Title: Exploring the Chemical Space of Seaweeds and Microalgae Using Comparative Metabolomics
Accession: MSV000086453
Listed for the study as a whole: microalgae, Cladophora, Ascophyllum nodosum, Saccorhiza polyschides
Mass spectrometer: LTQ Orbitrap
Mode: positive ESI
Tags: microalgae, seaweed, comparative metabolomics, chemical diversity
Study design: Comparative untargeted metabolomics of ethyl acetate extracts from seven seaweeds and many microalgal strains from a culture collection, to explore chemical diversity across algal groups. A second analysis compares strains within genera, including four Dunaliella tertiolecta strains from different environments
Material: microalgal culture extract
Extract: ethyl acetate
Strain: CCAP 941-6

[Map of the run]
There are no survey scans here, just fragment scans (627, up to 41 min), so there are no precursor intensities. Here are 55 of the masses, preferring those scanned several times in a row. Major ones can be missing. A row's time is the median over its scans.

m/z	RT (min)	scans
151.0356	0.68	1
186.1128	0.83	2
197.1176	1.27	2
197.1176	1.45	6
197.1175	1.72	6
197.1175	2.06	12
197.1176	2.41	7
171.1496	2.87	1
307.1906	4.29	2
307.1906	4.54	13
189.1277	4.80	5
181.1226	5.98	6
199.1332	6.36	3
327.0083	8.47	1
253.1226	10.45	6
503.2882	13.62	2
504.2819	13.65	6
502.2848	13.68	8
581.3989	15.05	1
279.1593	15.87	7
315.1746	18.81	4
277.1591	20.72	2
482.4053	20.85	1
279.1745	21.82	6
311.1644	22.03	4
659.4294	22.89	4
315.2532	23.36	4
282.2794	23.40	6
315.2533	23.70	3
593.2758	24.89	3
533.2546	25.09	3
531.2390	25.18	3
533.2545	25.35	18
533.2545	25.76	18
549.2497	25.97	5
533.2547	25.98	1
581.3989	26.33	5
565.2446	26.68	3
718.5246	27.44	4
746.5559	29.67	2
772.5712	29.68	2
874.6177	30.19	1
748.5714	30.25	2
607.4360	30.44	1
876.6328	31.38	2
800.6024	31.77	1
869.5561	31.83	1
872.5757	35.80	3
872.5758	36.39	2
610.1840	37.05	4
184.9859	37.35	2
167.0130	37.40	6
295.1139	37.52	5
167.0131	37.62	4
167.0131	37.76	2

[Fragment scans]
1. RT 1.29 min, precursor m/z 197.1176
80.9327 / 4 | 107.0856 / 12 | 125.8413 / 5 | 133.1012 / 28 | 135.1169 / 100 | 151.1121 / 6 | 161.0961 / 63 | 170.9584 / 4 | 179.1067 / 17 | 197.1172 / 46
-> C11H16O3, [M+H]+: Loliolide or an isomer (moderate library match). CC1(C)CC(O)CC2(C)OC(=O)C=C12.
Peak formulas, by exact mass: m/z 197.1172 C11H17O3+ precursor; m/z 179.1067 C11H15O2+ loss of H2O; m/z 161.0961 C11H13O+ loss of 2 H2O; m/z 151.1121 C10H15O+ loss of CH2O2; m/z 135.1169 C10H15+ loss of CH2O3; m/z 133.1012 C10H13+ loss of CH2O2 + H2O; m/z 107.0856 C8H11+ loss of C3H6O3

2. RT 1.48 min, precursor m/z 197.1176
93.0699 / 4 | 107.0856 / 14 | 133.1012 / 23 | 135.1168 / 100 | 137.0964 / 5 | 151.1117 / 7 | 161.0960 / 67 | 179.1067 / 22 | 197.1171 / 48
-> C11H16O3, [M+H]+: Loliolide or an isomer (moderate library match). CC1(C)CC(O)CC2(C)OC(=O)C=C12.
Peak formulas, by exact mass: m/z 197.1171 C11H17O3+ precursor; m/z 179.1067 C11H15O2+ loss of H2O; m/z 161.0960 C11H13O+ loss of 2 H2O; m/z 151.1117 C10H15O+ loss of CH2O2; m/z 137.0964 C9H13O+ loss of C2H4O2; m/z 135.1168 C10H15+ loss of CH2O3; m/z 133.1012 C10H13+ loss of CH2O2 + H2O; m/z 107.0856 C8H11+ loss of C3H6O3; m/z 93.0699 C7H9+

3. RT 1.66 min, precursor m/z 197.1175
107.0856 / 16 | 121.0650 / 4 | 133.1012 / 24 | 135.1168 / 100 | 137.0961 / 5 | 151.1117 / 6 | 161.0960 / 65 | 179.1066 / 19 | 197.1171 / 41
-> C11H16O3, seen as [M+H]+. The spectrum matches Loliolide, CC1(C)CC(O)CC2(C)OC(=O)C=C12 (MSI level 2).
Peak formulas, by exact mass: m/z 197.1171 C11H17O3+ precursor; m/z 179.1066 C11H15O2+ loss of H2O; m/z 161.0960 C11H13O+ loss of 2 H2O; m/z 151.1117 C10H15O+ loss of CH2O2; m/z 137.0961 C9H13O+ loss of C2H4O2; m/z 135.1168 C10H15+ loss of CH2O3; m/z 133.1012 C10H13+ loss of CH2O2 + H2O; m/z 121.0650 C8H9O+ loss of C3H8O2; m/z 107.0856 C8H11+ loss of C3H6O3

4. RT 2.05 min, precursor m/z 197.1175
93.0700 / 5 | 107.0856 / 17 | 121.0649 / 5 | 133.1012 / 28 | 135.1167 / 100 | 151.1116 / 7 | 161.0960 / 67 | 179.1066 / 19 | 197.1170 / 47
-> C11H16O3, seen as [M+H]+. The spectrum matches Loliolide, CC1(C)CC(O)CC2(C)OC(=O)C=C12 (MSI level 2).
Peak formulas, by exact mass: m/z 197.1170 C11H17O3+ precursor; m/z 179.1066 C11H15O2+ loss of H2O; m/z 161.0960 C11H13O+ loss of 2 H2O; m/z 151.1116 C10H15O+ loss of CH2O2; m/z 135.1167 C10H15+ loss of CH2O3; m/z 133.1012 C10H13+ loss of CH2O2 + H2O; m/z 121.0649 C8H9O+ loss of C3H8O2; m/z 107.0856 C8H11+ loss of C3H6O3; m/z 93.0700 C7H9+

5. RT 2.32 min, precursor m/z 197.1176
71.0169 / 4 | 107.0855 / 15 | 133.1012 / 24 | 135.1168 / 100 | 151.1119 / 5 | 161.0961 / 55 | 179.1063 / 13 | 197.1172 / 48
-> Formula C11H16O3, ion [M+H]+. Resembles Loliolide (CC1(C)CC(O)CC2(C)OC(=O)C=C12) but not peak for peak; possibly an isomer.
Peak formulas, by exact mass: m/z 197.1172 C11H17O3+ precursor; m/z 179.1063 C11H15O2+ loss of H2O; m/z 161.0961 C11H13O+ loss of 2 H2O; m/z 151.1119 C10H15O+ loss of CH2O2; m/z 135.1168 C10H15+ loss of CH2O3; m/z 133.1012 C10H13+ loss of CH2O2 + H2O; m/z 107.0855 C8H11+ loss of C3H6O3

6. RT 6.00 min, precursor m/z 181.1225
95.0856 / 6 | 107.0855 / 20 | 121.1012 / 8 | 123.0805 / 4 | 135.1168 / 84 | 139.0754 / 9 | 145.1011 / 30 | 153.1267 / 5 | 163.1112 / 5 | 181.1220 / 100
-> Likely Dihydroactinidiolide, CC1(C)CCCC2(C)OC(=O)C=C12 (C11H16O2, [M+H]+). Estimated probability 0.81.
Ranked candidates for C11H16O2 [M+H]+: Dihydroactinidiolide, CC1(C)CCCC2(C)OC(=O)C=C12: 0.81; not listed: 0.19
Peak formulas, by exact mass: m/z 181.1220 C11H17O2+ precursor; m/z 163.1112 C11H15O+ loss of H2O; m/z 153.1267 C10H17O+ loss of CO; m/z 145.1011 C11H13+ loss of 2 H2O; m/z 139.0754 C8H11O2+ loss of C3H6; m/z 135.1168 C10H15+ loss of CH2O2; m/z 123.0805 C8H11O+ loss of C3H6O; m/z 121.1012 C9H13+ loss of C2H4O2; m/z 107.0855 C8H11+ loss of C3H6O2; m/z 95.0856 C7H11+ loss of C4H6O2

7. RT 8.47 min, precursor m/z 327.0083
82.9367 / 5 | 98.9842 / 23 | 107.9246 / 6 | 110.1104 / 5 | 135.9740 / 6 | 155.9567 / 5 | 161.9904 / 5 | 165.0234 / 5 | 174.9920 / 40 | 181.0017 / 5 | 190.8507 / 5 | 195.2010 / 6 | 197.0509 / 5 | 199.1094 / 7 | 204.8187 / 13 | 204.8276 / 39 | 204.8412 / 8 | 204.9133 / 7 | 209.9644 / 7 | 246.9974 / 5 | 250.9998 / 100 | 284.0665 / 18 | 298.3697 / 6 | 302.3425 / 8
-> Tentatively Tris(1-chloro-2-propyl)phosphate, CC(CCl)OP(=O)(OC(C)CCl)OC(C)CCl or a related isomer (C9H18Cl3O4P, [M+H]+). Estimated probability 0.51. Likely class: Organic phosphoric acids and derivatives.
Ranked candidates for C9H18Cl3O4P [M+H]+: Tris(1-chloro-2-propyl)phosphate, CC(CCl)OP(=O)(OC(C)CCl)OC(C)CCl: 0.36; Tris(2-chloropropyl) phosphate, CC(Cl)COP(=O)(OCC(C)Cl)OCC(C)Cl: 0.04; 1-chloropropan-2-yl bis(3-chloropropyl) phosphate, CC(CCl)OP(=O)(OCCCCl)OCCCCl: 0.04; not listed: 0.56

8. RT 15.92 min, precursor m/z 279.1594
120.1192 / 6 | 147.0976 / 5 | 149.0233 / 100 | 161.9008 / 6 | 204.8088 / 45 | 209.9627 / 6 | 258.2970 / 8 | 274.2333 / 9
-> C16H23O4+; most likely C16H22O4 as [M+H]+. No structure assigned. Estimated probability 0.88. Likely class: Benzene and substituted derivatives.
Ranked candidates for C16H22O4 [M+H]+: Octyl hydrogen phthalate, CCCCCCCCOC(=O)c1ccccc1C(=O)O: 0.12; Dibutyl phthalate, CCCCOC(=O)c1ccccc1C(=O)OCCCC: 0.03; Diisobutyl phthalate, CC(C)COC(=O)c1ccccc1C(=O)OCC(C)C: 0.03; not listed: 0.82
Peak formulas, by exact mass: m/z 149.0233 C8H5O3+

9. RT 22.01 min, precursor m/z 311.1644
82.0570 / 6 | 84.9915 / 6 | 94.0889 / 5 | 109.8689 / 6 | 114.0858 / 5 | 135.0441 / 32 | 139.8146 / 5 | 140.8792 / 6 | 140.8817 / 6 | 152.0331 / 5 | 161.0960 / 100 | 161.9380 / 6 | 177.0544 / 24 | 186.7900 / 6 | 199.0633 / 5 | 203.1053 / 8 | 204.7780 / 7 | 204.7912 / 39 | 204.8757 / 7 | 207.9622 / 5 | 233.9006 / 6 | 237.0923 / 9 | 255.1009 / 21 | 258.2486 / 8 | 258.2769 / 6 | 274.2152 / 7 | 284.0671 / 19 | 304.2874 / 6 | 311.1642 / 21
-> Tentatively Avobenzone, COc1ccc(C(=O)CC(=O)c2ccc(C(C)(C)C)cc2)cc1 (C20H22O3, [M+H]+). Estimated probability 0.58.
Ranked candidates for C20H22O3 [M+H]+: Avobenzone, COc1ccc(C(=O)CC(=O)c2ccc(C(C)(C)C)cc2)cc1: 0.58; COc1ccc(C(O)=CC(=O)c2ccc(C(C)(C)C)cc2)cc1: 0.04; not listed: 0.38
Peak formulas, by exact mass: m/z 311.1642 C20H23O3+ precursor; m/z 255.1009 C16H15O3+ loss of C4H8; m/z 177.0544 C10H9O3+; m/z 161.0960 C11H13O+; m/z 135.0441 C8H7O2+; m/z 84.9915 C3HO3+

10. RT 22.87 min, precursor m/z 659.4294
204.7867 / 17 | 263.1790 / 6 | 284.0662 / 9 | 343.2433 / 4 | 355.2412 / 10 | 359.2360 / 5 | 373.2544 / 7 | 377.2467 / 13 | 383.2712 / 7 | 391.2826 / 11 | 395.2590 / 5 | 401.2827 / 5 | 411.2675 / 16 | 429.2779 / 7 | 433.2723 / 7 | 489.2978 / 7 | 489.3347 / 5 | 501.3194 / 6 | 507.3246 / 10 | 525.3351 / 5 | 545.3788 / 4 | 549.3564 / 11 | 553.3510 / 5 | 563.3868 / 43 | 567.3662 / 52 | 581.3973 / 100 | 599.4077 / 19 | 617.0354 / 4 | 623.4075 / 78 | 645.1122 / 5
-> Tentatively Fucoxanthin, CC(=O)OC1CC(C)(C)C(=C=CC(C)=CC=CC(C)=CC=CC=C(C)C=CC=C(C)C(=O)CC23OC2(C)CC(O)CC3(C)C)C(C)(O)C1 (C42H58O6, [M+H]+). Estimated probability 0.69.
Ranked candidates for C42H58O6 [M+H]+: Fucoxanthin, CC(=O)OC1CC(C)(C)C(=C=CC(C)=CC=CC(C)=CC=CC=C(C)C=CC=C(C)C(=O)CC23OC2(C)CC(O)CC3(C)C)C(C)(O)C1: 0.69; not listed: 0.31
Peak formulas, by exact mass: m/z 599.4077 C40H55O4+ loss of C2H4O2; m/z 581.3973 C40H53O3+ loss of C2H6O3; m/z 563.3868 C40H51O2+; m/z 553.3510 C34H49O6+; m/z 549.3564 C35H49O5+; m/z 545.3788 C40H49O+; m/z 525.3351 C36H45O3+; m/z 429.2779 C30H37O2+; m/z 411.2675 C30H35O+; m/z 401.2827 C29H37O+; m/z 395.2590 C26H35O3+; m/z 377.2467 C26H33O2+; m/z 359.2360 C26H31O+; m/z 355.2412 C27H31+; m/z 263.1790 C20H23+

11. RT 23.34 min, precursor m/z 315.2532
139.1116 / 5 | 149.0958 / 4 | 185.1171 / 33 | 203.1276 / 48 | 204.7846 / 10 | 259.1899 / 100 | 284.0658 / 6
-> [M+H]+ of C18H34O4. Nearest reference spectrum Dibutyl sebacate, C(CCCCCCC(=O)OCCCC)CC(=O)OCCCC; the fit is partial, so an isomer is as likely.
Peak formulas, by exact mass: m/z 259.1899 C14H27O4+ loss of C4H8; m/z 203.1276 C10H19O4+; m/z 185.1171 C10H17O3+; m/z 149.0958 C10H13O+; m/z 139.1116 C9H15O+

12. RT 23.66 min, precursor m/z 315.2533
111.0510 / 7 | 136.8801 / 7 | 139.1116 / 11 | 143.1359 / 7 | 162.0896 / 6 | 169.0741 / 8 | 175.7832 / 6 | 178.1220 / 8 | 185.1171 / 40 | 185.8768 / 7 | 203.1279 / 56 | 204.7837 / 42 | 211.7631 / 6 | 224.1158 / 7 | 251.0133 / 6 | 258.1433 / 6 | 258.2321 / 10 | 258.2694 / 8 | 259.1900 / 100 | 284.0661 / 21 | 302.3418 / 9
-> Tentatively Dibutyl sebacate, CCCCOC(=O)CCCCCCCCC(=O)OCCCC or a related isomer (C18H34O4, [M+H]+). Estimated probability 0.60.
Ranked candidates for C18H34O4 [M+H]+: Dibutyl sebacate, CCCCOC(=O)CCCCCCCCC(=O)OCCCC: 0.39; not listed: 0.61
Peak formulas, by exact mass: m/z 259.1900 C14H27O4+ loss of C4H8; m/z 203.1279 C10H19O4+; m/z 185.1171 C10H17O3+; m/z 139.1116 C9H15O+

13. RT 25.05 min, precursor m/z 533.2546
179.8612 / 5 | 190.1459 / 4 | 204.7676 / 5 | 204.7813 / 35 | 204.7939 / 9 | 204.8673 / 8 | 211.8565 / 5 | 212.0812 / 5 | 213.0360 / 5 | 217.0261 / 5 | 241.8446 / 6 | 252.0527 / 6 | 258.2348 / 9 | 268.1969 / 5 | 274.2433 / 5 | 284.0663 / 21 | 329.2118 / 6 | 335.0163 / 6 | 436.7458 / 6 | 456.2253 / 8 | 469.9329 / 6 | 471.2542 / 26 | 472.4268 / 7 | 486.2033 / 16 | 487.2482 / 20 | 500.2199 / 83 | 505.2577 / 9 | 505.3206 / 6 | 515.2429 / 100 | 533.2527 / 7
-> C33H33N4O3+; most likely C33H32N4O3 as [M+H]+. No structure assigned. A better scan would help confirm this. Estimated probability 0.75.
Peak formulas, by exact mass: m/z 533.2527 C33H33N4O3+ precursor; m/z 515.2429 C33H31N4O2+ loss of H2O; m/z 500.2199 C32H28N4O2+•; m/z 487.2482 C32H31N4O+ loss of CH2O2; m/z 471.2542 C32H31N4+ loss of CH2O3; m/z 212.0812 C12H10N3O+

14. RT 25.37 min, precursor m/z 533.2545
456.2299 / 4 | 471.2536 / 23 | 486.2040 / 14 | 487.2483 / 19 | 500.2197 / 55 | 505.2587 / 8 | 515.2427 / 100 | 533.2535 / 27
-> C33H33N4O3+; most likely C33H32N4O3 as [M+H]+. No structure assigned. Estimated probability 0.80.
Peak formulas, by exact mass: m/z 533.2535 C33H33N4O3+ precursor; m/z 515.2427 C33H31N4O2+ loss of H2O; m/z 505.2587 C32H33N4O2+ loss of CO; m/z 500.2197 C32H28N4O2+•; m/z 487.2483 C32H31N4O+ loss of CH2O2; m/z 486.2040 C31H26N4O2+•; m/z 471.2536 C32H31N4+ loss of CH2O3

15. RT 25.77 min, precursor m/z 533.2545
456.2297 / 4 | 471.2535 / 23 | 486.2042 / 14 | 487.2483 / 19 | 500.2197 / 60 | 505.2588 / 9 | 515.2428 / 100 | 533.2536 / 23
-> C33H33N4O3+; most likely C33H32N4O3 as [M+H]+. No structure assigned. Estimated probability 0.80.
Peak formulas, by exact mass: m/z 533.2536 C33H33N4O3+ precursor; m/z 515.2428 C33H31N4O2+ loss of H2O; m/z 505.2588 C32H33N4O2+ loss of CO; m/z 500.2197 C32H28N4O2+•; m/z 487.2483 C32H31N4O+ loss of CH2O2; m/z 486.2042 C31H26N4O2+•; m/z 471.2535 C32H31N4+ loss of CH2O3

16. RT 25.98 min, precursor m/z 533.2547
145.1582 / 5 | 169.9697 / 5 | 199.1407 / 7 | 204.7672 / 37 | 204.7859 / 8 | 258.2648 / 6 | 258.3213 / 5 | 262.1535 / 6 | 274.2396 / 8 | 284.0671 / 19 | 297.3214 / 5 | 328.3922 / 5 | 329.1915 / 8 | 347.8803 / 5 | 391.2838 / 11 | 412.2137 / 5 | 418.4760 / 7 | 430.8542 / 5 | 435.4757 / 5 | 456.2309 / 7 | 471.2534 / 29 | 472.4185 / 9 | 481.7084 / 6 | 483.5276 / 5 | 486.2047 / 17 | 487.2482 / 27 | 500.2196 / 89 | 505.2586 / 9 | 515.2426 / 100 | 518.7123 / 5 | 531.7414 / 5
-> C33H33N4O3+; most likely C33H32N4O3 as [M+H]+. No structure assigned. A better scan would help confirm this. Estimated probability 0.75.
Peak formulas, by exact mass: m/z 515.2426 C33H31N4O2+ loss of H2O; m/z 505.2586 C32H33N4O2+ loss of CO; m/z 500.2196 C32H28N4O2+•; m/z 487.2482 C32H31N4O+ loss of CH2O2; m/z 486.2047 C31H26N4O2+•; m/z 471.2534 C32H31N4+ loss of CH2O3; m/z 145.1582 C9H21O+

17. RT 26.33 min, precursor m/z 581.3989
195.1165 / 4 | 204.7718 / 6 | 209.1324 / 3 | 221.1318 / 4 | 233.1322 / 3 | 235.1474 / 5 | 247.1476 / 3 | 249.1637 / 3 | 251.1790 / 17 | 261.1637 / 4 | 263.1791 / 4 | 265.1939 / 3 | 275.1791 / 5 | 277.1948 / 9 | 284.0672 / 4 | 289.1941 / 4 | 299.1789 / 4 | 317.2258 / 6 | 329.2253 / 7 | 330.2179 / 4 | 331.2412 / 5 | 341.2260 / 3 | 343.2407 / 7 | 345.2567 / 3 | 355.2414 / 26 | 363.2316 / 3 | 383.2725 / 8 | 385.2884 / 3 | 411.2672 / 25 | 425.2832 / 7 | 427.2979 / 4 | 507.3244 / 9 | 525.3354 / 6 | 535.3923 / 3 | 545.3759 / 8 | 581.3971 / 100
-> C40H53O3+; most likely C40H52O3 as [M+H]+. No structure assigned. Estimated probability 0.82.
Peak formulas, by exact mass: m/z 581.3971 C40H53O3+ precursor; m/z 535.3923 C39H51O+ loss of CH2O2; m/z 525.3354 C36H45O3+ loss of C4H8; m/z 507.3244 C36H43O2+ loss of C4H10O; m/z 425.2832 C31H37O+; m/z 411.2672 C30H35O+; m/z 385.2884 C29H37+; m/z 383.2725 C29H35+; m/z 363.2316 C25H31O2+; m/z 355.2414 C27H31+; m/z 345.2567 C26H33+; m/z 341.2260 C26H29+; m/z 331.2412 C25H31+; m/z 330.2179 C21H30O3+•; m/z 317.2258 C24H29+; m/z 299.1789 C23H23+; m/z 289.1941 C22H25+; m/z 277.1948 C21H25+; m/z 275.1791 C21H23+; m/z 263.1791 C20H23+; m/z 261.1637 C20H21+; m/z 251.1790 C19H23+; m/z 249.1637 C19H21+; m/z 247.1476 C19H19+; m/z 235.1474 C18H19+; m/z 233.1322 C18H17+; m/z 221.1318 C17H17+; m/z 209.1324 C16H17+; m/z 195.1165 C15H15+

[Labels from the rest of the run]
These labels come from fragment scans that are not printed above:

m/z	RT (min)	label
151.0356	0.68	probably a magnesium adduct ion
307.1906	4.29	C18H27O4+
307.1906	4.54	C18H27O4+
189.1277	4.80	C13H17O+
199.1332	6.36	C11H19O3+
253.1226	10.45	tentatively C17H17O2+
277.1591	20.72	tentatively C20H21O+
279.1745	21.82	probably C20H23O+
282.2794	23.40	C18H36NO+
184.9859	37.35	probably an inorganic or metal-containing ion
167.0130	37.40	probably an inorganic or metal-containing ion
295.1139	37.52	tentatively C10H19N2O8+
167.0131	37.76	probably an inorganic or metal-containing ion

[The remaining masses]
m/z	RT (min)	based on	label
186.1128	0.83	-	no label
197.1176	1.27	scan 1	tentatively Loliolide or an isomer, C11H16O3 [M+H]+
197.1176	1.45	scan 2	tentatively Loliolide or an isomer, C11H16O3 [M+H]+
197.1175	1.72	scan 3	putatively Loliolide, C11H16O3 [M+H]+
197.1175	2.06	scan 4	putatively Loliolide, C11H16O3 [M+H]+
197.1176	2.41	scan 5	tentatively Loliolide or an isomer, C11H16O3 [M+H]+
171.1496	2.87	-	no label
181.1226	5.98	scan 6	likely Dihydroactinidiolide, C11H16O2 [M+H]+
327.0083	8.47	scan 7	tentatively Tris(1-chloro-2-propyl)phosphate or an isomer, C9H18Cl3O4P [M+H]+, usually a lab contaminant
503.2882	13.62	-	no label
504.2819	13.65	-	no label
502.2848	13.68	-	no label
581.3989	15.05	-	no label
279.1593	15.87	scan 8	probably C16H22O4 [M+H]+
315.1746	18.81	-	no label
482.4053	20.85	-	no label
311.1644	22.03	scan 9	tentatively Avobenzone, C20H22O3 [M+H]+
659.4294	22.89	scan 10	tentatively Fucoxanthin, C42H58O6 [M+H]+
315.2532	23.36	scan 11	tentatively Dibutyl sebacate or an isomer, C18H34O4 [M+H]+, usually a lab contaminant
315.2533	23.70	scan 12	tentatively Dibutyl sebacate or an isomer, C18H34O4 [M+H]+, usually a lab contaminant
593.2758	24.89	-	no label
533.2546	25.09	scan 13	probably C33H32N4O3 [M+H]+
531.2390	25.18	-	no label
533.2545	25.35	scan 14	probably C33H32N4O3 [M+H]+
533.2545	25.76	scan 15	probably C33H32N4O3 [M+H]+
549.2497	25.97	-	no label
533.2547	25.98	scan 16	probably C33H32N4O3 [M+H]+
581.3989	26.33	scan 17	probably C40H52O3 [M+H]+
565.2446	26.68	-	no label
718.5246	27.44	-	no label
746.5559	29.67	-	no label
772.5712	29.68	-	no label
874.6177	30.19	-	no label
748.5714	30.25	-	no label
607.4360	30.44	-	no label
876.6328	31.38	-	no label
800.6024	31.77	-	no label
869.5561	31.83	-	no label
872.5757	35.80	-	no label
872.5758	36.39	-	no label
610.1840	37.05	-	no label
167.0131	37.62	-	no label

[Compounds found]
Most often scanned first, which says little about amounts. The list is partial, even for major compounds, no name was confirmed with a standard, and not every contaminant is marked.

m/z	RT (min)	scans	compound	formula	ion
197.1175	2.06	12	putatively Loliolide	C11H16O3	[M+H]+
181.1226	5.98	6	likely Dihydroactinidiolide	C11H16O2	[M+H]+
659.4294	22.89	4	tentatively Fucoxanthin	C42H58O6	[M+H]+
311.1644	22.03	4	tentatively Avobenzone	C20H22O3	[M+H]+
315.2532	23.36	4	tentatively Dibutyl sebacate or an isomer, usually a lab contaminant	C18H34O4	[M+H]+
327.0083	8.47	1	tentatively Tris(1-chloro-2-propyl)phosphate or an isomer, usually a lab contaminant	C9H18Cl3O4P	[M+H]+